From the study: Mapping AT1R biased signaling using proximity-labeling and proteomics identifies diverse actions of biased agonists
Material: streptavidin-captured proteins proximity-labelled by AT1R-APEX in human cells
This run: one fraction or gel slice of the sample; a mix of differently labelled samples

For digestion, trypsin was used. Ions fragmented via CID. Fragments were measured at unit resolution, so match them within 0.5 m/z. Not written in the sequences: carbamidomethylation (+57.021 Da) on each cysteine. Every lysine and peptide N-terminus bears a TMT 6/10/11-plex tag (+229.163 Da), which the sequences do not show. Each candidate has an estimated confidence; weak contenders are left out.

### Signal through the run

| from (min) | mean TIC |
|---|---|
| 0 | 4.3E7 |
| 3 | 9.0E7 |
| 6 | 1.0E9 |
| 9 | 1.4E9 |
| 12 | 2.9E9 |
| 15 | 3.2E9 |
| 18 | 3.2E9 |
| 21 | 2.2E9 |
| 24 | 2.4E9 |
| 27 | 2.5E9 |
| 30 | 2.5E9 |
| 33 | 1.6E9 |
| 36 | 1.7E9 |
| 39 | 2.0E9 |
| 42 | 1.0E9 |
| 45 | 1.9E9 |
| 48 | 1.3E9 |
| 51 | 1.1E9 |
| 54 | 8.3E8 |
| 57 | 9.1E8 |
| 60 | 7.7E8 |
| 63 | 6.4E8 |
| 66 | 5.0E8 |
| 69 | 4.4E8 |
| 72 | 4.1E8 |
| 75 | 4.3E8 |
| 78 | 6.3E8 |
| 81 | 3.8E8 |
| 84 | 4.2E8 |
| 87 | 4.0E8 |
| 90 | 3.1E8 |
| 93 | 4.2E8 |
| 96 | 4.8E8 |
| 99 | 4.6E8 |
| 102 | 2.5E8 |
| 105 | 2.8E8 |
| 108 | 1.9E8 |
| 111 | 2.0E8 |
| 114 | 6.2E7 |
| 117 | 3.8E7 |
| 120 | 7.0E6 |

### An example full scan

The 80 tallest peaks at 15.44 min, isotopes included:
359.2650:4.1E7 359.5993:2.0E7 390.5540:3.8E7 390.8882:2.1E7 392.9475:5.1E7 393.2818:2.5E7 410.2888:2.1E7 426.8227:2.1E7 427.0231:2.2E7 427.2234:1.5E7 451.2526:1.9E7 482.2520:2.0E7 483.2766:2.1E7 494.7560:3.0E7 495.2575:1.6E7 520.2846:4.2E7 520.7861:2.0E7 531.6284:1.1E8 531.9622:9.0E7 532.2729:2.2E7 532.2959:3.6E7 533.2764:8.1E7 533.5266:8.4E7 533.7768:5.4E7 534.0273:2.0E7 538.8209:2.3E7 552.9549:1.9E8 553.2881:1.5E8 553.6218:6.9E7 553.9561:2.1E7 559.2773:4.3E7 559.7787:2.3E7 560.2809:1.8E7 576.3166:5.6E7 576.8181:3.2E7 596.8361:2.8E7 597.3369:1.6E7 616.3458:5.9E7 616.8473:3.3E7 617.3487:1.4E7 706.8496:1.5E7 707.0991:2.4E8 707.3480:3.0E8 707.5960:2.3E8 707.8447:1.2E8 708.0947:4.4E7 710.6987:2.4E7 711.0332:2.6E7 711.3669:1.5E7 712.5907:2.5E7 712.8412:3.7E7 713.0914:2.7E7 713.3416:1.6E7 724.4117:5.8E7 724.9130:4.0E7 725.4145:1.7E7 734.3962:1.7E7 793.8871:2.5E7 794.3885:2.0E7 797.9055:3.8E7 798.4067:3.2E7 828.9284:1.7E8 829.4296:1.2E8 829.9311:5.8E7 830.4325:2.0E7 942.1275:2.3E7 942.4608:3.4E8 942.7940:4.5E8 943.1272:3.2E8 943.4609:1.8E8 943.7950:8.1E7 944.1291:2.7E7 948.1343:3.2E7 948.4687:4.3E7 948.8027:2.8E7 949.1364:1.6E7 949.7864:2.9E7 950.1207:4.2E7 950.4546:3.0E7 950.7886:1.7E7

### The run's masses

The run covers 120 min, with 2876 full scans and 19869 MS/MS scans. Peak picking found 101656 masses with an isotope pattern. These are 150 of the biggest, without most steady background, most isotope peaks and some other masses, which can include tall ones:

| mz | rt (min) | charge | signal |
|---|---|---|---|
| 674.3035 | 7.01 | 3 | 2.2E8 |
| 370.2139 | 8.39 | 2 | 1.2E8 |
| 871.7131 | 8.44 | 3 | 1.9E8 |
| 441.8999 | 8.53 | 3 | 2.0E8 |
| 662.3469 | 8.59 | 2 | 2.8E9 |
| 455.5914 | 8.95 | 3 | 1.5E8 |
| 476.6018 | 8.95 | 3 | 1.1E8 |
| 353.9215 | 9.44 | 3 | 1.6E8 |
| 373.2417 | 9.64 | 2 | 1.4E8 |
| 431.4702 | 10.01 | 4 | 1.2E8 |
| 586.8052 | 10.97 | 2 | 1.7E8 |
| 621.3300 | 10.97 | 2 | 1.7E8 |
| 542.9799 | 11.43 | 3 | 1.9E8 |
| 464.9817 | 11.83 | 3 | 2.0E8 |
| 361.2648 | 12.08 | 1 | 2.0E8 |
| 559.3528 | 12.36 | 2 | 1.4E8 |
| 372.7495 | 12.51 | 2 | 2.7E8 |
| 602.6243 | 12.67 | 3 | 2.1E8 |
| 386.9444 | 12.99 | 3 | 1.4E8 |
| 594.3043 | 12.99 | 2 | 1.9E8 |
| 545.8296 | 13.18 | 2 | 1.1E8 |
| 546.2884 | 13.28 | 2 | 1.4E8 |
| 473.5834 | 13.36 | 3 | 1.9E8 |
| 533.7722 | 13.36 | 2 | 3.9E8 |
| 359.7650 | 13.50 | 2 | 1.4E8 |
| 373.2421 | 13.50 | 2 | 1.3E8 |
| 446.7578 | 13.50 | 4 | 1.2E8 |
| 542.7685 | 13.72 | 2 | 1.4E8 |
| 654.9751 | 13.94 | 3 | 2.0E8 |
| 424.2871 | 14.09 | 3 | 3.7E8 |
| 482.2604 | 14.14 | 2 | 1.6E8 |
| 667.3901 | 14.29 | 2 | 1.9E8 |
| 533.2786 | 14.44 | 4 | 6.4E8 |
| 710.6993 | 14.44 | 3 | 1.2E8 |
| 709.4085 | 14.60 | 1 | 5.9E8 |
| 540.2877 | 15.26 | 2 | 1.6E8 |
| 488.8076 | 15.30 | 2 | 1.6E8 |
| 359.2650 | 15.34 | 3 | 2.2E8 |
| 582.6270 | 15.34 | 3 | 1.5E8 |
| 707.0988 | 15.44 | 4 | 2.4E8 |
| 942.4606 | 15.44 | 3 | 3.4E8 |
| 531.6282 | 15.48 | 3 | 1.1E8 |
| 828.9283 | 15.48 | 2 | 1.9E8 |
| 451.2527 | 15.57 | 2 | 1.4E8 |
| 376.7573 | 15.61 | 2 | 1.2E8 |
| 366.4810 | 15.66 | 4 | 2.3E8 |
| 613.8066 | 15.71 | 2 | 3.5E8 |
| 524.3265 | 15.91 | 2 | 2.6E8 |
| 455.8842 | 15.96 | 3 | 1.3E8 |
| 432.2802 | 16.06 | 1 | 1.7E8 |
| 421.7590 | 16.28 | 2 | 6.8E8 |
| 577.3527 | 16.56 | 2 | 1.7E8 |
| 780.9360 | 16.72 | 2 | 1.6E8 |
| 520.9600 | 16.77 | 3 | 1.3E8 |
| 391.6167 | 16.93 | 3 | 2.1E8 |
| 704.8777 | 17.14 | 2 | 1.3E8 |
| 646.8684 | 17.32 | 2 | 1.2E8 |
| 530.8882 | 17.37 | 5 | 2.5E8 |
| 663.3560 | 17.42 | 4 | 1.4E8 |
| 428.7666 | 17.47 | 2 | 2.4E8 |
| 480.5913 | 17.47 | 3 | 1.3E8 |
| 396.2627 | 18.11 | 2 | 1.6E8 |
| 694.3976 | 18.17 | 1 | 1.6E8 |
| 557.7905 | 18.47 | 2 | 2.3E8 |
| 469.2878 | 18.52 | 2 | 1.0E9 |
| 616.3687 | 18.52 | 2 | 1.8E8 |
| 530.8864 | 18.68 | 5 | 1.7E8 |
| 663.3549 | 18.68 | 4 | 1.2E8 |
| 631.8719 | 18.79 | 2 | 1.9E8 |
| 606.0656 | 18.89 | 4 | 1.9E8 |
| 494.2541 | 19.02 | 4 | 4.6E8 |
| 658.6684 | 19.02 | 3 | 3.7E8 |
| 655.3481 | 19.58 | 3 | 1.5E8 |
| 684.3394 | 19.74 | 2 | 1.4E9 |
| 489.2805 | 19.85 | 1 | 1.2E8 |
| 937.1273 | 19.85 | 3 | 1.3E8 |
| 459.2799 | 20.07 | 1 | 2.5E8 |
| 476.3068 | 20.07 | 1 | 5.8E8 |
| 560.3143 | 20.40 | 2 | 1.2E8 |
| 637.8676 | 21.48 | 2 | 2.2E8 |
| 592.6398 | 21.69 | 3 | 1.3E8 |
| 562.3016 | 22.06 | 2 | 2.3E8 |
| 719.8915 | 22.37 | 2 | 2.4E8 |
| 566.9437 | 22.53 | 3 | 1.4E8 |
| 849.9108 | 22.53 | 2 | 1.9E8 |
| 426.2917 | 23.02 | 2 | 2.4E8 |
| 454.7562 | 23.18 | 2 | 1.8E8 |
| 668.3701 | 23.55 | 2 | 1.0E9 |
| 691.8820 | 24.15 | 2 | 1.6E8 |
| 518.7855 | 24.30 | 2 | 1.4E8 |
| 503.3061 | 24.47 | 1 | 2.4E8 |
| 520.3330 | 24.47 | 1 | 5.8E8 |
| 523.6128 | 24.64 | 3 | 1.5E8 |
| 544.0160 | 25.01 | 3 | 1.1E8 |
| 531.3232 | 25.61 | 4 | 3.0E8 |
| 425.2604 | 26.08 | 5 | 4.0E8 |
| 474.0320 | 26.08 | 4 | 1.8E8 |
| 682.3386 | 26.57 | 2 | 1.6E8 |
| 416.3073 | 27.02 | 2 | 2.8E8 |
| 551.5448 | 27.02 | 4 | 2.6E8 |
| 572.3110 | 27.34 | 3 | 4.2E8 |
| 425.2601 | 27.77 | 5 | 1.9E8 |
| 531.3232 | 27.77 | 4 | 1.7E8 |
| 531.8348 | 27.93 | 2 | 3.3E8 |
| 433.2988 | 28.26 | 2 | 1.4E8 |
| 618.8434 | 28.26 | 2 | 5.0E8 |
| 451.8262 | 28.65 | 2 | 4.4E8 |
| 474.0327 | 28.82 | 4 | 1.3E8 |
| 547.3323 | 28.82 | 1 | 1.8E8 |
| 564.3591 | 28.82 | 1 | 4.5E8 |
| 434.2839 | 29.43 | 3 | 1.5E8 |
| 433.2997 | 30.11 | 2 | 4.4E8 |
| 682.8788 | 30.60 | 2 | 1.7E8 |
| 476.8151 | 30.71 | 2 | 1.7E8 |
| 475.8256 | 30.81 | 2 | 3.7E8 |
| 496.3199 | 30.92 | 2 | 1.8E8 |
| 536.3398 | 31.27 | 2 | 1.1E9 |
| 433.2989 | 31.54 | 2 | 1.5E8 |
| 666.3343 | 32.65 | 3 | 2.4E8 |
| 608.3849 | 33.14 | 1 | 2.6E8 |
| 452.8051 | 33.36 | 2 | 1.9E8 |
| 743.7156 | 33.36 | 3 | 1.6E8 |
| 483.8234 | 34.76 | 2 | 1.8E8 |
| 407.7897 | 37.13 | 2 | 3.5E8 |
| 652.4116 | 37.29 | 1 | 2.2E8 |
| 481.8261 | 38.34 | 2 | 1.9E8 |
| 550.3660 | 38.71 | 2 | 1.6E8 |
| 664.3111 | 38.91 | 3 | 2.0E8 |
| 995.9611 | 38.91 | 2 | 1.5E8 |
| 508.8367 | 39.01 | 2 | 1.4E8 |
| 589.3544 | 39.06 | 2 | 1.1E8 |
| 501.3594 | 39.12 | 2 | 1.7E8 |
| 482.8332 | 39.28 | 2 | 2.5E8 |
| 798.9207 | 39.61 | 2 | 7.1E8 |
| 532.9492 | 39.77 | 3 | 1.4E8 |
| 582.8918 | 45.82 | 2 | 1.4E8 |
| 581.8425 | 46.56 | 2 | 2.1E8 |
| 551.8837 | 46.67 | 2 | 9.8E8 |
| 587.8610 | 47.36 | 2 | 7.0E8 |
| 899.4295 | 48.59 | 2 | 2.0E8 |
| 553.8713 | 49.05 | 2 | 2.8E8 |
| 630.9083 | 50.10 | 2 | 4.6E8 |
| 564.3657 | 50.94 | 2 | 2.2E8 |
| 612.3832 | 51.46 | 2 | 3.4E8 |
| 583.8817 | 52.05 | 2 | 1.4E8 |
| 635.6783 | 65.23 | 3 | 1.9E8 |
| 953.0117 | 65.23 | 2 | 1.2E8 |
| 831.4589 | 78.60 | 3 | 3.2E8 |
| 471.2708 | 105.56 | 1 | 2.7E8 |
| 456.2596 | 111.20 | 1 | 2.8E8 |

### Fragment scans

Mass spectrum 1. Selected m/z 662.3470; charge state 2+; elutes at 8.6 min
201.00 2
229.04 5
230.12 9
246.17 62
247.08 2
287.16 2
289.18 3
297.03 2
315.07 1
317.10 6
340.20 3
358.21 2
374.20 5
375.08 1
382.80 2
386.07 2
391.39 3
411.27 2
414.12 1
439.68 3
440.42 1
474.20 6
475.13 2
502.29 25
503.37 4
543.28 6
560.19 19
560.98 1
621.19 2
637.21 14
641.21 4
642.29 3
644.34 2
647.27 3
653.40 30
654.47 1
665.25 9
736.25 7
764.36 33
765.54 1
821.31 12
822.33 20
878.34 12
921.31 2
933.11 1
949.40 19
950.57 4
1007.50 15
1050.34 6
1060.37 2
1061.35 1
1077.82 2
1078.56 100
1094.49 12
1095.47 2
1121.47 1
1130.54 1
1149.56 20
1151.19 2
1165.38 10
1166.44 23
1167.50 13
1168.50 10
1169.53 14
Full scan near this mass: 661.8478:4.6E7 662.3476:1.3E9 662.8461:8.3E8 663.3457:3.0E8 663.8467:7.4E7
Best candidate: SGQYVGGAEAR (confidence 0.99)
Fragment assignments:
229.04	y(2)-NH3
246.17	y(2)
289.18	a(1)
317.10	b(1)
374.20	b(2)
474.20	a(3)
502.29	b(3)
503.37	b(3) M+1
543.28	y(6)-NH3
560.19	y(6)
637.21	a(4)
641.21	y(7)-H2O
647.27	b(4)-H2O
653.40	precursor-H2O^2
665.25	b(4)
736.25	a(5)
764.36	b(5)
765.54	b(5) M+1
821.31	b(6)
822.33	y(8)
878.34	b(7)
949.40	b(8)
950.57	b(8) M+1
1007.50	y(10)
1078.56	b(9)
1149.56	b(10)

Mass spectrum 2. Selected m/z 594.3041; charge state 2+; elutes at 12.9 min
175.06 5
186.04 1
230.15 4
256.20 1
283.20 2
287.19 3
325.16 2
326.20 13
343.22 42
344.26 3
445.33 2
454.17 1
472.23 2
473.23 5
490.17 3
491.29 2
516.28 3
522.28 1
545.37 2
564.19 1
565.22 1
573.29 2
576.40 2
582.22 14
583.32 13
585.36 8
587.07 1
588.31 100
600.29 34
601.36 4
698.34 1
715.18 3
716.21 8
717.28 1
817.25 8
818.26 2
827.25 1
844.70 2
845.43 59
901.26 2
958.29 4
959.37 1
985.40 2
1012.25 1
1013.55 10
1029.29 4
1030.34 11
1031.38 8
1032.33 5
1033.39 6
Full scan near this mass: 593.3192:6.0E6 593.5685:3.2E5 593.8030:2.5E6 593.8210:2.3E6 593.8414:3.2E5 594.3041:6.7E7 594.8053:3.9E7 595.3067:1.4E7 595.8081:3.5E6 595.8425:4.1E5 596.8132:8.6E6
Best candidate: GWDQEPAR (confidence 0.99)
Fragment assignments:
175.06	y(1)
287.19	b(1)
325.16	y(3)-H2O
326.20	y(3)-NH3
343.22	y(3)
445.33	a(2)
473.23	b(2)
582.22	y(5)-H2O
585.36	precursor-H2O^2
588.31	b(3)
600.29	y(5)
601.36	y(5) M+1
715.18	y(6)
716.21	b(4)
717.28	b(4) M+1
845.43	b(5)
901.26	y(7)
1013.55	b(7)

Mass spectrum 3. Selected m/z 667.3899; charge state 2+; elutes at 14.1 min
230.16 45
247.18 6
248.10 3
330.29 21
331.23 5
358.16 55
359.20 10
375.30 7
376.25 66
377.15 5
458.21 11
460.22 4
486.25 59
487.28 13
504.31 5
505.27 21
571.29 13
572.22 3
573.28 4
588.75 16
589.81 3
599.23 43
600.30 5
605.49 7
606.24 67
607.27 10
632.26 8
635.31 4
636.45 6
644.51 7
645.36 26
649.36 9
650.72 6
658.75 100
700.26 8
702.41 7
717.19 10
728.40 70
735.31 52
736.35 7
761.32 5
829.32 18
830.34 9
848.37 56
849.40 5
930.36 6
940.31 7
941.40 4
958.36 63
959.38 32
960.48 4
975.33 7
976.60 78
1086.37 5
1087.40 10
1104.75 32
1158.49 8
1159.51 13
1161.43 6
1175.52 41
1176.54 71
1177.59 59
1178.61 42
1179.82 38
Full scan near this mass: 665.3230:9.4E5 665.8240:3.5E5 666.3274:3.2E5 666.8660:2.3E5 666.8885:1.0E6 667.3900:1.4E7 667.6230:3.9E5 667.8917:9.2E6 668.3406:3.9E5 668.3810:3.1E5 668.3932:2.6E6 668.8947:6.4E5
Best candidate: QQLETEK (confidence 0.99)
Fragment assignments:
330.29	a(1)
358.16	b(1)
359.20	b(1) M+1
376.25	y(1)
377.15	y(1) M+1
458.21	a(2)
486.25	b(2)
487.28	b(2) M+1
505.27	y(2)
571.29	a(3)
599.23	b(3)
600.30	b(3) M+1
606.24	y(3)
607.27	y(3) M+1
700.26	a(4)
717.19	y(4)-H2O
728.40	b(4)
735.31	y(4)
736.35	y(4) M+1
829.32	b(5)
830.34	b(5) M+1
848.37	y(5)
849.40	y(5) M+1
930.36	a(6)
940.31	b(6)-H2O
958.36	b(6)
959.38	b(6) M+1
976.60	y(6)

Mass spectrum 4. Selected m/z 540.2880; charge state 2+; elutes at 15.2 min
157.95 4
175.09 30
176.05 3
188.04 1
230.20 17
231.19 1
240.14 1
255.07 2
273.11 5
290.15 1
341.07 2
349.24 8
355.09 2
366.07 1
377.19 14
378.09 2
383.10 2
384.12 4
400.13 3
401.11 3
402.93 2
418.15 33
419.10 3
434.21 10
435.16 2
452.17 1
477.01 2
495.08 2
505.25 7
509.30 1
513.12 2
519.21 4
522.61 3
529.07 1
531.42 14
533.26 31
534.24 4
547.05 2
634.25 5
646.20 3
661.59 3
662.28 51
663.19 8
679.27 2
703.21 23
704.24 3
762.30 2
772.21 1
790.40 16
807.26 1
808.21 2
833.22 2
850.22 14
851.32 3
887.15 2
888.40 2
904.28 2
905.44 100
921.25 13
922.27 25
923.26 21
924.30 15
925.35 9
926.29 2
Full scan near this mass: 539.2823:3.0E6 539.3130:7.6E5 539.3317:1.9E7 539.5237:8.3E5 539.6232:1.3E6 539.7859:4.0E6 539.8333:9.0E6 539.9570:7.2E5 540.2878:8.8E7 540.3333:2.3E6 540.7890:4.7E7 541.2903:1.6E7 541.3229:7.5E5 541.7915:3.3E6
Best candidate: FGVEQDR (confidence 0.99)
Fragment assignments:
157.95	y(1)-NH3
175.09	y(1)
273.11	y(2)-NH3
349.24	a(1)
377.19	b(1)
378.09	b(1) M+1
400.13	y(3)-H2O
401.11	y(3)-NH3
418.15	y(3)
419.10	y(3) M+1
434.21	b(2)
435.16	b(2) M+1
505.25	a(3)
531.42	precursor-H2O^2
533.26	b(3)
534.24	b(3) M+1
634.25	a(4)
646.20	y(5)
662.28	b(4)
663.19	b(4) M+1
703.21	y(6)
704.24	y(6) M+1
790.40	b(5)
905.44	b(6)

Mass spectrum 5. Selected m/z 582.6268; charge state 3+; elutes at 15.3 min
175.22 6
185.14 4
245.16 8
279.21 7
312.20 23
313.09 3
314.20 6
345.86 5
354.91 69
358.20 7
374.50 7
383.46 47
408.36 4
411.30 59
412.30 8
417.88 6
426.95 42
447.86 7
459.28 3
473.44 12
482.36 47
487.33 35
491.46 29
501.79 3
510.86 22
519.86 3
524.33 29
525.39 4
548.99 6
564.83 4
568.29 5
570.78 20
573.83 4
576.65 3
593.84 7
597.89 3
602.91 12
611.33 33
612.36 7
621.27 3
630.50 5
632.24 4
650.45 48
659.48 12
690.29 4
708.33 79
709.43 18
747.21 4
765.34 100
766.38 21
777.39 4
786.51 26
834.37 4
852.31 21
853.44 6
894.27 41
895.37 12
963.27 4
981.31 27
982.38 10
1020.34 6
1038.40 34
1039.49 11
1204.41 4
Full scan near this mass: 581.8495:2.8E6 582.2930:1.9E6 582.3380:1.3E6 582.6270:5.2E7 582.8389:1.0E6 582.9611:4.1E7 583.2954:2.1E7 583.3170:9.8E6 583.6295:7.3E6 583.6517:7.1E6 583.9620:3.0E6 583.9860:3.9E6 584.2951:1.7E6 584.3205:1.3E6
Best candidate: QEYDESGPSIVHR (confidence 0.99)
Fragment assignments:
175.22	y(1)
312.20	y(2)
354.91	y(6)^2
358.20	b(1)
383.46	y(7)^2
411.30	y(3)
412.30	y(3) M+1
426.95	y(8)^2
459.28	a(2)
482.36	b(6)-H2O^2 or y(9)-H2O^2
487.33	b(2)
491.46	y(9)^2 or b(6)^2
510.86	b(7)-H2O^2
519.86	b(7)^2
524.33	y(4)
525.39	y(4) M+1
548.99	y(10)^2
568.29	b(8)^2
602.91	b(9)-H2O^2
611.33	y(5)
612.36	y(5) M+1
621.27	y(11)-H2O^2
630.50	y(11)^2
632.24	b(3)-H2O
650.45	b(3)
659.48	b(10)-H2O^2
708.33	y(6)
709.43	y(6) M+1
765.34	b(4) or y(7)
777.39	b(12)-H2O^2
786.51	b(12)^2
834.37	y(8)-H2O
852.31	y(8)
853.44	y(8) M+1
894.27	b(5)
895.37	b(5) M+1
981.31	b(6) or y(9)
1020.34	b(7)-H2O
1038.40	b(7)
1039.49	b(7) M+1
1204.41	b(9)-H2O

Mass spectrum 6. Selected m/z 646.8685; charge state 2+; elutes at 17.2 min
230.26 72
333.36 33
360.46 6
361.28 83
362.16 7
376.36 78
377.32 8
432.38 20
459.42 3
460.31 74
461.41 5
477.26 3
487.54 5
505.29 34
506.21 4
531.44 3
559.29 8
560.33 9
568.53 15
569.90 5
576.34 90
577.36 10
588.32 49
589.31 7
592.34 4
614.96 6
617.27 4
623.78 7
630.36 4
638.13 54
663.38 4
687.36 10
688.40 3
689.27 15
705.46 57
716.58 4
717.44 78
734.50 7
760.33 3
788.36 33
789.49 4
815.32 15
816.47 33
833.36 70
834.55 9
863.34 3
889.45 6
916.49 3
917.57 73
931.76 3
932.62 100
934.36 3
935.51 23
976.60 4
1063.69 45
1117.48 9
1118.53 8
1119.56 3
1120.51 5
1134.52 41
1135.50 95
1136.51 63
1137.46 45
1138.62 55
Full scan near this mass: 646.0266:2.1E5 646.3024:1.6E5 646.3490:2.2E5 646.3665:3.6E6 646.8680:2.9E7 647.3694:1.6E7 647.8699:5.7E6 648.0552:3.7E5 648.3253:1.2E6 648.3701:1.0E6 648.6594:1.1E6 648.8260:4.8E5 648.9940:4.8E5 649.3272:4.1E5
Best candidate: MVQEAEK (confidence 0.99)
Fragment assignments:
333.36	a(1)
361.28	b(1)
362.16	b(1) M+1
376.36	y(1)
377.32	y(1) M+1
432.38	a(2)
460.31	b(2)
461.41	b(2) M+1
505.29	y(2)
506.21	y(2) M+1
559.29	y(3)-NH3
560.33	a(3)
576.34	y(3)
577.36	y(3) M+1
588.32	b(3)
589.31	b(3) M+1
638.13	precursor-H2O^2
687.36	y(4)-H2O
705.46	y(4)
717.44	b(4)
788.36	b(5)
789.49	b(5) M+1
833.36	y(5)
834.55	y(5) M+1
917.57	b(6)
932.62	y(6)

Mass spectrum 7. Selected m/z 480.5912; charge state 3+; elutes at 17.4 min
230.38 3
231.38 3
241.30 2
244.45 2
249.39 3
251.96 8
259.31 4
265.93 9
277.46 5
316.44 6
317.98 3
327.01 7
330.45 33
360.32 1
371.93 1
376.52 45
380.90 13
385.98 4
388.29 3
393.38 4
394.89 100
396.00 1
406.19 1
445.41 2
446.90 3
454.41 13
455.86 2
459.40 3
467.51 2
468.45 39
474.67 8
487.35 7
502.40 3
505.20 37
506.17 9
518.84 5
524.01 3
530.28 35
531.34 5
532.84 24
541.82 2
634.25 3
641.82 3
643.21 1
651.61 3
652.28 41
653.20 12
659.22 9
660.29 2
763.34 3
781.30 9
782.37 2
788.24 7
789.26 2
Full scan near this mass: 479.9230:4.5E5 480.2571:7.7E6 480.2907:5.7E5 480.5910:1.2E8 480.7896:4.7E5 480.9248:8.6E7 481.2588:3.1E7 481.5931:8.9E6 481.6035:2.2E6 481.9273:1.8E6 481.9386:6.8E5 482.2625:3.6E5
Best candidate: YHEEFEK (confidence 0.99)
Fragment assignments:
265.93	b(2)^2
330.45	b(3)^2
394.89	b(4)^2
468.45	b(5)^2
505.20	y(2)
506.17	y(2) M+1
530.28	b(2)
531.34	b(2) M+1
532.84	b(6)^2
634.25	y(3)-H2O
652.28	y(3)
653.20	y(3) M+1
659.22	b(3)
660.29	b(3) M+1
763.34	y(4)-H2O
781.30	y(4)
782.37	y(4) M+1
788.24	b(4)
789.26	b(4) M+1

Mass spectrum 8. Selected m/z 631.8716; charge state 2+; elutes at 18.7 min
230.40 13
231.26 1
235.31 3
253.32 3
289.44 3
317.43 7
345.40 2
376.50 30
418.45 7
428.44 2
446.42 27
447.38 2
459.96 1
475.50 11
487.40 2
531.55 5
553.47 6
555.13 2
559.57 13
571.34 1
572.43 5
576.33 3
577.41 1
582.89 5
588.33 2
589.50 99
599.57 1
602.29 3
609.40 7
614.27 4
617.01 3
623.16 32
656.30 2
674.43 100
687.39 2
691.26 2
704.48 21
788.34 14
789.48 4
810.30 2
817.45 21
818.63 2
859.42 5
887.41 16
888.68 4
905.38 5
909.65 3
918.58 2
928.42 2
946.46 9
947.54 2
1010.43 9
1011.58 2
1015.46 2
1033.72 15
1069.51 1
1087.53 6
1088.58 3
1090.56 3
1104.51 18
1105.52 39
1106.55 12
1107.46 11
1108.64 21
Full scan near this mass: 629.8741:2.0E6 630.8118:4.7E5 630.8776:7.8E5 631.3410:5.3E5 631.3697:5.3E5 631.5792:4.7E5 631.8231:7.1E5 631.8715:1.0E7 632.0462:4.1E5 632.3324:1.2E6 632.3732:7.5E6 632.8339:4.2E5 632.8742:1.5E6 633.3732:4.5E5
Best candidate: SEIDNVK (confidence 0.99)
Fragment assignments:
289.44	a(1)
317.43	b(1)
376.50	y(1)
418.45	a(2)
428.44	b(2)-H2O
446.42	b(2)
447.38	b(2) M+1
475.50	y(2)
531.55	a(3)
559.57	b(3)
572.43	y(3)-NH3
589.50	y(3)
623.16	precursor-H2O^2
674.43	b(4)
704.48	y(4)
788.34	b(5)
789.48	b(5) M+1
817.45	y(5)
818.63	y(5) M+1
887.41	b(6)
946.46	y(6)
947.54	y(6) M+1

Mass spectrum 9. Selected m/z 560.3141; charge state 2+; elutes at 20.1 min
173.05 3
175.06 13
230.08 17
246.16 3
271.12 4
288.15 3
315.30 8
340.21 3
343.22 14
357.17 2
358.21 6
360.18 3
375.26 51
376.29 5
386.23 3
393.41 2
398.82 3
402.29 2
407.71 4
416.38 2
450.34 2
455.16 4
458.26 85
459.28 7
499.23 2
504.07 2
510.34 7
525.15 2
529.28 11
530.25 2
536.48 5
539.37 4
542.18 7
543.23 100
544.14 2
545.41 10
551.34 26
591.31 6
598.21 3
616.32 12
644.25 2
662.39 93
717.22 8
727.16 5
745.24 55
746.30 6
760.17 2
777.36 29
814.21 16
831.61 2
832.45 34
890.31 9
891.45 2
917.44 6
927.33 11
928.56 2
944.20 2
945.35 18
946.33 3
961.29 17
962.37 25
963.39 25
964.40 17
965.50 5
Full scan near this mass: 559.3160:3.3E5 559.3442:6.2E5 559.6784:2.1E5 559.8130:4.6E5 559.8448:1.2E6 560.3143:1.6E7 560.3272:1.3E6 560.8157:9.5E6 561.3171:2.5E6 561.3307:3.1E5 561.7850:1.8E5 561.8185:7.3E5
Best candidate: LDASESLR (confidence 0.99)
Fragment assignments:
175.06	y(1)
271.12	y(2)-NH3
288.15	y(2)
315.30	a(1)
343.22	b(1)
357.17	y(3)-H2O
358.21	y(3)-NH3
375.26	y(3)
376.29	y(3) M+1
458.26	b(2)
459.28	b(2) M+1
529.28	b(3)
530.25	b(3) M+1
551.34	precursor-H2O^2
591.31	y(5)
598.21	b(4)-H2O
616.32	b(4)
644.25	y(6)-H2O
662.39	y(6)
745.24	b(5)
746.30	b(5) M+1
777.36	y(7)
832.45	b(6)
917.44	a(7)
945.35	b(7)
946.33	b(7) M+1

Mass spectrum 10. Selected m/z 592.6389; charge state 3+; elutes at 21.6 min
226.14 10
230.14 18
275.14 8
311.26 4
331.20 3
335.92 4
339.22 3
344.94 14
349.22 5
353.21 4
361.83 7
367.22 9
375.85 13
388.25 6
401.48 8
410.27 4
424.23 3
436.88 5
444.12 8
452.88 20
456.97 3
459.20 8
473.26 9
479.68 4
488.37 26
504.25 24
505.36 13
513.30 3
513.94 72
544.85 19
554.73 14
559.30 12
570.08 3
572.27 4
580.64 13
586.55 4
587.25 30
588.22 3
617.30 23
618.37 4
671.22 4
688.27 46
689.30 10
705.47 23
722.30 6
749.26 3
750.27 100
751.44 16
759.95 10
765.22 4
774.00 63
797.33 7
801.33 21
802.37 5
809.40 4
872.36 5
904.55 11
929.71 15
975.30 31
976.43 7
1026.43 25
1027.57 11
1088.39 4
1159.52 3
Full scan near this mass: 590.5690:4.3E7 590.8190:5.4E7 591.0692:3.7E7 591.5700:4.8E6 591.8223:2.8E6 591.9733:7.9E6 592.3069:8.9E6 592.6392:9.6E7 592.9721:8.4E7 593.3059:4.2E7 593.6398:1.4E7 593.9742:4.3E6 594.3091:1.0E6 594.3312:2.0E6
Best candidate: DQNYPGAIAIHHPN (confidence 0.99)
Fragment assignments:
230.14	y(2)
344.94	b(1) or y(6)^2
367.22	y(3)
375.85	b(4)^2
401.48	y(7)^2
436.88	y(8)^2
452.88	b(6)^2
473.26	b(2)
488.37	b(7)^2
504.25	y(4)
513.94	y(10)^2
544.85	b(8)^2
559.30	a(3)
580.64	b(9)^2
587.25	b(3)
588.22	b(3) M+1
617.30	y(5)
618.37	y(5) M+1
671.22	y(6)-NH3
688.27	y(6)
689.30	y(6) M+1
705.47	b(11)^2
750.27	b(4)
751.44	b(4) M+1
774.00	b(12)^2
801.33	y(7)
802.37	y(7) M+1
872.36	y(8)
904.55	b(6)
975.30	b(7)
976.43	b(7) M+1
1026.43	y(10)
1027.57	y(10) M+1
1088.39	b(8)
1159.52	b(9)

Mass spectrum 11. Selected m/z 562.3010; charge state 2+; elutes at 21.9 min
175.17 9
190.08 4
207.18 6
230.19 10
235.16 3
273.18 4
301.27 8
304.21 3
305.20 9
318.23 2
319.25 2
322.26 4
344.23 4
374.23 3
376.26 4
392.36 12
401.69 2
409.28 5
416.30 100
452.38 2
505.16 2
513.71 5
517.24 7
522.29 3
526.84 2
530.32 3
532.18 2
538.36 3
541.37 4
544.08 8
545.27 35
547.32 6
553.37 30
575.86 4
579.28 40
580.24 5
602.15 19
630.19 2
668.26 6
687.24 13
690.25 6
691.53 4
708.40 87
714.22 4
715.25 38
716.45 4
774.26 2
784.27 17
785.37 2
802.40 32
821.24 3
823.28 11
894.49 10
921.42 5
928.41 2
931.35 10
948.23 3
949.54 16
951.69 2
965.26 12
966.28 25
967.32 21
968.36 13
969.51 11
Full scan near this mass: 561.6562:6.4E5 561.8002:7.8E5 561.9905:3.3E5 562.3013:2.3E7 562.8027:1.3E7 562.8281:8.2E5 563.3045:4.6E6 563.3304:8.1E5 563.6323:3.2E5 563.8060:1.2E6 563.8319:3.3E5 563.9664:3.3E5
Best candidate: ADEGISFR (confidence 0.99)
Fragment assignments:
175.17	y(1)
273.18	a(1)
301.27	b(1)
304.21	y(2)-H2O
305.20	y(2)-NH3
322.26	y(2)
409.28	y(3)
416.30	b(2)
517.24	a(3)
522.29	y(4)
545.27	b(3)
553.37	precursor-H2O^2
579.28	y(5)
580.24	y(5) M+1
602.15	b(4)
708.40	y(6)
715.25	b(5)
784.27	b(6)-H2O
785.37	b(6)-H2O M+1
802.40	b(6)
823.28	y(7)
931.35	b(7)-H2O
949.54	b(7)

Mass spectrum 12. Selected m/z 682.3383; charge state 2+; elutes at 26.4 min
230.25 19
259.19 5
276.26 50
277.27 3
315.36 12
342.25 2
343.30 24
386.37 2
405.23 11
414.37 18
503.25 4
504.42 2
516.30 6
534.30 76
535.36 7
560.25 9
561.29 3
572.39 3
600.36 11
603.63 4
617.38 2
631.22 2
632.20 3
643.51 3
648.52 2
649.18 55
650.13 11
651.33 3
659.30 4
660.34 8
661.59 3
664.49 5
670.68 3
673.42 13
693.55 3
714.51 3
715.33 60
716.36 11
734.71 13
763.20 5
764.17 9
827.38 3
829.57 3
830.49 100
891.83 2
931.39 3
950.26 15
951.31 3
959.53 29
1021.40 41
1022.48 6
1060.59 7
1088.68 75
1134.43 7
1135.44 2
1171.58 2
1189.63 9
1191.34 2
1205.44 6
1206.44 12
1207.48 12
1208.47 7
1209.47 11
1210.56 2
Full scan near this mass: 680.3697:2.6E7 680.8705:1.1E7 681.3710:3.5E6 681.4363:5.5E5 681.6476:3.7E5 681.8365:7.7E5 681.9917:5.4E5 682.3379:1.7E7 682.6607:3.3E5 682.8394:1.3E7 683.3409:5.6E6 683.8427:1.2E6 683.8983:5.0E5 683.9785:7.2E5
Best candidate: IAWDDEETR (confidence 0.99)
Fragment assignments:
276.26	y(2)
315.36	a(1)
343.30	b(1)
386.37	a(2)
405.23	y(3)
414.37	b(2)
516.30	y(4)-H2O
534.30	y(4)
535.36	y(4) M+1
572.39	a(3)
600.36	b(3)
631.22	y(5)-H2O
632.20	y(5)-NH3
649.18	y(5)
650.13	y(5) M+1
673.42	precursor-H2O^2
715.33	b(4)
716.36	b(4) M+1
764.17	y(6)
830.49	b(5)
950.26	y(7)
951.31	y(7) M+1
959.53	b(6)
1021.40	y(8)
1022.48	y(8) M+1
1060.59	a(7)
1088.68	b(7)
1171.58	b(8)-H2O
1189.63	b(8)

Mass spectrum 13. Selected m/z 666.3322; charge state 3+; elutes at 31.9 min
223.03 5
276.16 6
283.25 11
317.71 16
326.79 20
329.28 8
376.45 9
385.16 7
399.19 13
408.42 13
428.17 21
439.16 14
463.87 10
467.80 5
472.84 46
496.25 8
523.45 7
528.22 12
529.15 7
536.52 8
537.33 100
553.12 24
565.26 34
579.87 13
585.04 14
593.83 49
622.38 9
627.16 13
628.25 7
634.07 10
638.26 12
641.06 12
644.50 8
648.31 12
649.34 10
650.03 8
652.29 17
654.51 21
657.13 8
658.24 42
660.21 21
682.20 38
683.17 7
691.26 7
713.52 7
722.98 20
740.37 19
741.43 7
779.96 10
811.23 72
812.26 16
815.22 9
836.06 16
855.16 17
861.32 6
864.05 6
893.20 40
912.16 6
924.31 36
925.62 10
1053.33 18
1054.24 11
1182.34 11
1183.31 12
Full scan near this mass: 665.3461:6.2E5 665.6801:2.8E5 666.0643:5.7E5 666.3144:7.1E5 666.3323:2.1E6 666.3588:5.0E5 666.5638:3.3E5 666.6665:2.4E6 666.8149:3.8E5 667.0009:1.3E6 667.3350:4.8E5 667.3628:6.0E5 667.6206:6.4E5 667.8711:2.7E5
Best candidate: VVHSYEELEENYTR (confidence 0.99)
Fragment assignments:
276.16	y(2)
283.25	b(3)^2
326.79	b(4)^2
329.28	b(1)
408.42	b(5)^2
428.17	b(2)
439.16	y(3)
472.84	b(6)^2
528.22	b(7)-H2O^2
537.33	b(7)^2 or a(3)
553.12	y(4)
565.26	b(3)
593.83	b(8)^2
652.29	b(4)
658.24	b(9)^2
660.21	precursor-H2O^3
682.20	y(5)
683.17	y(5) M+1
722.98	b(10)^2
779.96	b(11)^2
811.23	y(6)
812.26	y(6) M+1
815.22	b(5)
861.32	b(12)^2
912.16	b(13)^2
924.31	y(7)
1053.33	y(8)
1054.24	y(8) M+1
1182.34	y(9)

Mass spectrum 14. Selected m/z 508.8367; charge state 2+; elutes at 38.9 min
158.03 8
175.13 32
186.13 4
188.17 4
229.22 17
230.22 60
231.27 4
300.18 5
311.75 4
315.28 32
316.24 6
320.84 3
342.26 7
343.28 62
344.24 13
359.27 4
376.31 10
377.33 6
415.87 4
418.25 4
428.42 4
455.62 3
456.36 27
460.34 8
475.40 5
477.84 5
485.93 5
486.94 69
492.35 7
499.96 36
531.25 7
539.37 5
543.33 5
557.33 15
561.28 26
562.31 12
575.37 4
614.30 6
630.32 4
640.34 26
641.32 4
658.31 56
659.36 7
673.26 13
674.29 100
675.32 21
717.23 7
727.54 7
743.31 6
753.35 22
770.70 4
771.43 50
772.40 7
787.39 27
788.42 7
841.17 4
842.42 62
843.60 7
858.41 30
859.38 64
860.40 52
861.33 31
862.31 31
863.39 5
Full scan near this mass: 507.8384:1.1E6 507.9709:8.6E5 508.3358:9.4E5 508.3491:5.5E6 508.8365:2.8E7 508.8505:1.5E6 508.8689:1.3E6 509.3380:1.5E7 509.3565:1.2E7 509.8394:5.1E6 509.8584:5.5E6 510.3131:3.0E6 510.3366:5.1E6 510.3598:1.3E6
Best candidate: LLTTIAR (confidence 0.99)
Fragment assignments:
158.03	y(1)-NH3
175.13	y(1)
229.22	y(2)-NH3
315.28	a(1)
342.26	y(3)-NH3
343.28	b(1)
359.27	y(3)
428.42	a(2)
456.36	b(2)
460.34	y(4)
499.96	precursor-H2O^2
539.37	b(3)-H2O
543.33	y(5)-H2O
557.33	b(3)
561.28	y(5)
562.31	y(5) M+1
640.34	b(4)-H2O
641.32	b(4)-H2O M+1
658.31	b(4)
659.36	b(4) M+1
674.29	y(6)
675.32	y(6) M+1
753.35	b(5)-H2O
771.43	b(5)
772.40	b(5) M+1
842.42	b(6)
843.60	b(6) M+1

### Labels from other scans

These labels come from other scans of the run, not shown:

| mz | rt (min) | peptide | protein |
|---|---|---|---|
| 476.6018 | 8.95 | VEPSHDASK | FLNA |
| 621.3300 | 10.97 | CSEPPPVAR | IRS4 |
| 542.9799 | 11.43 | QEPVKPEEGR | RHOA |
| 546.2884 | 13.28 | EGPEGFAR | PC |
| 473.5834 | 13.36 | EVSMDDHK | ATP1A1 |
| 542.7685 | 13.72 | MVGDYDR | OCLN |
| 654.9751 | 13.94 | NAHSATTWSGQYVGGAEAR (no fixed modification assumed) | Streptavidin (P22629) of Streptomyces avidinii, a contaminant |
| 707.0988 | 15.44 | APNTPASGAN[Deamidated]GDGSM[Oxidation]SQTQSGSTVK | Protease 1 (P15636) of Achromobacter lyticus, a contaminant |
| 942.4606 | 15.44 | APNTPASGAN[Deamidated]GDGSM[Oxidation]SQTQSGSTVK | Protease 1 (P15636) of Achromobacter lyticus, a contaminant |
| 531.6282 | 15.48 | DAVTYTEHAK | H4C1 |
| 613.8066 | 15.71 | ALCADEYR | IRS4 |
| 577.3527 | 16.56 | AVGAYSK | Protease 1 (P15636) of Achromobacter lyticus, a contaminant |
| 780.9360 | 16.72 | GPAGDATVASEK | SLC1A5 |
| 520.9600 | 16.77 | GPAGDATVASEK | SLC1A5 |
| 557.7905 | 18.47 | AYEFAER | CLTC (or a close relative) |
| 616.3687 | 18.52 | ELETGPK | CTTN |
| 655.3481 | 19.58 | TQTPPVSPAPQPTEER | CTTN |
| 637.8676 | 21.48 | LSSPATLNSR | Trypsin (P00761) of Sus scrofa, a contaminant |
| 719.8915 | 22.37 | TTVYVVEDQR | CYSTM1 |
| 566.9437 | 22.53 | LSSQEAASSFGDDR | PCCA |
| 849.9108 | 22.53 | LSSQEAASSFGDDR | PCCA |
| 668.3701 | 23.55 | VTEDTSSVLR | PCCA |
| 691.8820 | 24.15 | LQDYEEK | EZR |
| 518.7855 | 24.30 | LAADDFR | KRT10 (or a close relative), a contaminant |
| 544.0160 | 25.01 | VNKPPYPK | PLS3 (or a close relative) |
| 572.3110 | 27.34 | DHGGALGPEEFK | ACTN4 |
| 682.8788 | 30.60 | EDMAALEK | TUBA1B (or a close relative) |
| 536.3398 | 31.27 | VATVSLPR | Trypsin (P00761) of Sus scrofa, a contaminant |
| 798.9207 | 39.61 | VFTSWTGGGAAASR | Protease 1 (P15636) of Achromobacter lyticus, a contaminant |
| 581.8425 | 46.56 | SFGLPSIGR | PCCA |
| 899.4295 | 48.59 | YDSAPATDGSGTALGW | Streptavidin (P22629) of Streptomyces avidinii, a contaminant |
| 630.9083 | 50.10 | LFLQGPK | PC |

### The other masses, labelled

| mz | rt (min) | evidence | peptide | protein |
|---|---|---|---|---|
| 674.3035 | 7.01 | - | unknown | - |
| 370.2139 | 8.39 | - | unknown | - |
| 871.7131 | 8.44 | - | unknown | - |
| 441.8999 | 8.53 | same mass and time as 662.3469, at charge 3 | SGQYVGGAEAR | Streptavidin (P22629) of Streptomyces avidinii, a contaminant |
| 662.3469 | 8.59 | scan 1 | SGQYVGGAEAR | Streptavidin (P22629) of Streptomyces avidinii, a contaminant |
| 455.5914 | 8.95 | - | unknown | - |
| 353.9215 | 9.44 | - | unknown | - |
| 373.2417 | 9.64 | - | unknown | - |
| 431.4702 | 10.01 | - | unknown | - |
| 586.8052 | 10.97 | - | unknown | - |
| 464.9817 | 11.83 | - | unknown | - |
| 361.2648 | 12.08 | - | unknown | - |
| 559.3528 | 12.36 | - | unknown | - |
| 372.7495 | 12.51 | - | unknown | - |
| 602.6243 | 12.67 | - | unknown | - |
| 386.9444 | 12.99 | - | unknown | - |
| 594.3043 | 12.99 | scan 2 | GWDQEPAR | LSR |
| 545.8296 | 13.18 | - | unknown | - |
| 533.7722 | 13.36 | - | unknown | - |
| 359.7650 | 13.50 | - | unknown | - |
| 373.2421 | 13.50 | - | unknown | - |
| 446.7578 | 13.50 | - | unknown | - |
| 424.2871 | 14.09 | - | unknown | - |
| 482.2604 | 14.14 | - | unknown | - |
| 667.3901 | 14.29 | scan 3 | QQLETEK | EZR |
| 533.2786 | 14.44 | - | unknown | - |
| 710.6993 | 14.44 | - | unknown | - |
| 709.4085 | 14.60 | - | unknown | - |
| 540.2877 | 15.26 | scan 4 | FGVEQDR | CTTN |
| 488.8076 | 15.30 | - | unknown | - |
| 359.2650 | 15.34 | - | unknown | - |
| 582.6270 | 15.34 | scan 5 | QEYDESGPSIVHR | ACTG1 (or a close relative) |
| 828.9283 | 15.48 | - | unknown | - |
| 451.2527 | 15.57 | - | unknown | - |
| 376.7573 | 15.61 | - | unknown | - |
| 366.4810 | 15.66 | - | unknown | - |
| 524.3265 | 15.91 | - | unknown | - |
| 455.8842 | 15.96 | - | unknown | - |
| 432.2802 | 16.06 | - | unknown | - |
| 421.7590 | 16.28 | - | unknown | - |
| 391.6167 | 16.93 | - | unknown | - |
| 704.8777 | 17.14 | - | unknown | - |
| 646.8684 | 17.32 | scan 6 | MVQEAEK | HSPA1A (or a close relative) |
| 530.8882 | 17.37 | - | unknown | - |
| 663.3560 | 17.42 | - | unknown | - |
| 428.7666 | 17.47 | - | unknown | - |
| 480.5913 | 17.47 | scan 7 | YHEEFEK | LASP1 |
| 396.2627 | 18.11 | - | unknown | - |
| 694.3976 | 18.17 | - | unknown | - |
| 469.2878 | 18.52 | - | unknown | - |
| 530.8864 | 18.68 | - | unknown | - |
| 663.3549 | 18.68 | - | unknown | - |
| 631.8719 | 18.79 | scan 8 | SEIDNVK | KRT1 (or a close relative), a contaminant |
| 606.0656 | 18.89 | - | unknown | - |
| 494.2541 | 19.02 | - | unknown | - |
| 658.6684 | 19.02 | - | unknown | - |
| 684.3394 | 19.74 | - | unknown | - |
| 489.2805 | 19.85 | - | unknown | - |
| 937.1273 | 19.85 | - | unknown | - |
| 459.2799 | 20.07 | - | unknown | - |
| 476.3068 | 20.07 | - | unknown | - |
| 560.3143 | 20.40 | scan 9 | LDASESLR | CLTC |
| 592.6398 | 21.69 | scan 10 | DQNYPGAIAIHHPN | Protease 1 (P15636) of Achromobacter lyticus, a contaminant |
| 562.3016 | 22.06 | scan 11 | ADEGISFR | PRDX1 |
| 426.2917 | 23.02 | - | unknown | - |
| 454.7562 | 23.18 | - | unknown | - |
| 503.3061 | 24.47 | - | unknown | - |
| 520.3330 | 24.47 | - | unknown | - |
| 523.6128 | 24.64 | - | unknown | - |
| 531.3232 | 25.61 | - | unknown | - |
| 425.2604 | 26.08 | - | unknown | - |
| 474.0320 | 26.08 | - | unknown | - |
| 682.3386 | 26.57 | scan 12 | IAWDDEETR | PCCA |
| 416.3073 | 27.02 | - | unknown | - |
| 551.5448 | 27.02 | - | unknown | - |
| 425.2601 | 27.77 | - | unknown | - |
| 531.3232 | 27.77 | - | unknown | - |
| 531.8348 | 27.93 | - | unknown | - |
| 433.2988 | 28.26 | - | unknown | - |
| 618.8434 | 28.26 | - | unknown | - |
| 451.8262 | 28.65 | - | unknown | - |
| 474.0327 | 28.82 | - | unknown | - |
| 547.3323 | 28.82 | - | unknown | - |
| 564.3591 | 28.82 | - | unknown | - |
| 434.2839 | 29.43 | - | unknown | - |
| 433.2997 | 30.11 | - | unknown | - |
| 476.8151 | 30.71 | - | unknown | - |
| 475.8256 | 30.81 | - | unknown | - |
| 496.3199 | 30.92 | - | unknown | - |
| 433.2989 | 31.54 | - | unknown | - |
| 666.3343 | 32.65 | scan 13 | VVHSYEELEENYTR | PC |
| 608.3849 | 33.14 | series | likely a PEG-type polymer or detergent, in a series 44.026 Da apart in neutral mass | - |
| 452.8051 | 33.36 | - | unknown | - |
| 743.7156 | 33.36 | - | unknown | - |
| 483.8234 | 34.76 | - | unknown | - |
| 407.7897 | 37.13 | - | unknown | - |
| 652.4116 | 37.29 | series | likely a PEG-type polymer or detergent, in a series 44.026 Da apart in neutral mass | - |
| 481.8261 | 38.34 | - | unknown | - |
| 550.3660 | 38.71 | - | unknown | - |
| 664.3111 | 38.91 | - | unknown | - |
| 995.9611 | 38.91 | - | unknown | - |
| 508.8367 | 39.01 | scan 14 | LLTTIAR | ACTN4 (or a close relative) |
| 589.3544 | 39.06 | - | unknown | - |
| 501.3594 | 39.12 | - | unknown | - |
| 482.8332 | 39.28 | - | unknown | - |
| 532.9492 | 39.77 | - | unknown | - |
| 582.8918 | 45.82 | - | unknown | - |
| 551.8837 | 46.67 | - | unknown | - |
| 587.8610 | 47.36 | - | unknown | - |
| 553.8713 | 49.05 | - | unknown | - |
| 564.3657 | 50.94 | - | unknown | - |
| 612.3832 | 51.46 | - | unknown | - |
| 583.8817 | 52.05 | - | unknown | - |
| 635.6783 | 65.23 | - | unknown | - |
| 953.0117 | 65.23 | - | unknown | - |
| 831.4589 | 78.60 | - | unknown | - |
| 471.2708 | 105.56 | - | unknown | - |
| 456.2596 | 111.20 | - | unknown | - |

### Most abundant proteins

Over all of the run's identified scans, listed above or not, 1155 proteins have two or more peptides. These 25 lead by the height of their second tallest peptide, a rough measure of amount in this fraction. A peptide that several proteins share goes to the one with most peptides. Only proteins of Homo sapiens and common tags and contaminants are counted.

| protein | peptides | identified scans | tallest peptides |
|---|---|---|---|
| Protease 1 (P15636, Achromobacter lyticus), a common contaminant | 36 | 87 | 7.1E8 3.4E8 1.7E8 |
| Pyruvate carboxylase, mitochondrial (PC, P11498) | 79 | 109 | 4.6E8 2.4E8 1.4E8 |
| Actin, cytoplasmic 2 (ACTG1, P63261) | 23 | 41 | 6.4E8 2.2E8 1.5E8 |
| Trypsin (P00761, Sus scrofa), a common contaminant | 16 | 25 | 1.1E9 2.2E8 2.2E7 |
| Propionyl-CoA carboxylase alpha chain, mitochondrial (PCCA, P05165) | 53 | 86 | 1.0E9 2.1E8 1.9E8 |
| Streptavidin (P22629, Streptomyces avidinii), a common contaminant | 20 | 37 | 2.8E9 2.0E8 2.0E8 |
| Insulin receptor substrate 4 (IRS4, O14654) | 41 | 56 | 3.5E8 1.7E8 1.1E8 |
| Ezrin (EZR, P15311) | 17 | 20 | 1.9E8 1.6E8 9.5E7 |
| Src substrate cortactin (CTTN, Q14247) | 14 | 17 | 1.8E8 1.6E8 1.5E8 |
| Alpha-actinin-4 (ACTN4, O43707) | 55 | 83 | 4.2E8 1.4E8 9.6E7 |
| Keratin, type I cytoskeletal 10 (KRT10, P13645), a common contaminant | 20 | 22 | 1.7E8 1.4E8 5.5E7 |
| Clathrin heavy chain 1 (CLTC, Q00610) | 51 | 55 | 2.3E8 1.2E8 5.3E7 |
| Sodium/potassium-transporting ATPase subunit alpha-1 (ATP1A1, P05023) | 33 | 37 | 1.9E8 1.1E8 6.6E7 |
| Lipolysis-stimulated lipoprotein receptor (LSR, Q86X29) | 13 | 17 | 1.9E8 9.9E7 6.9E7 |
| Heat shock protein HSP 90-alpha (HSP90AA1, P07900) | 15 | 15 | 7.8E7 7.7E7 5.6E7 |
| Neutral amino acid transporter B(0) (SLC1A5, Q15758) | 14 | 15 | 1.6E8 7.3E7 6.5E7 |
| Occludin (OCLN, Q16625) | 7 | 11 | 1.4E8 7.1E7 3.0E7 |
| Tubulin alpha-1B chain (TUBA1B, P68363) (or a close relative) | 17 | 21 | 1.7E8 7.0E7 1.0E7 |
| Albumin (ALB, P02769, Bos taurus), a common contaminant | 15 | 16 | 9.0E7 6.6E7 6.5E7 |
| Filamin-A (FLNA, P21333) | 63 | 69 | 1.1E8 6.4E7 4.1E7 |
| Hepatocyte growth factor-regulated tyrosine kinase substrate (HGS, O14964) | 16 | 16 | 1.6E8 6.4E7 1.2E7 |
| Ephrin-B1 (EFNB1, P98172) | 4 | 4 | 9.6E7 6.4E7 1.1E7 |
| Band 4.1-like protein 2 (EPB41L2, O43491) | 21 | 22 | 7.6E7 6.2E7 5.8E7 |
| LIM and SH3 domain protein 1 (LASP1, Q14847) | 8 | 9 | 1.3E8 6.2E7 3.5E7 |
| Acetyl-CoA carboxylase 1 (ACACA, Q13085) | 83 | 94 | 6.5E7 5.8E7 3.5E7 |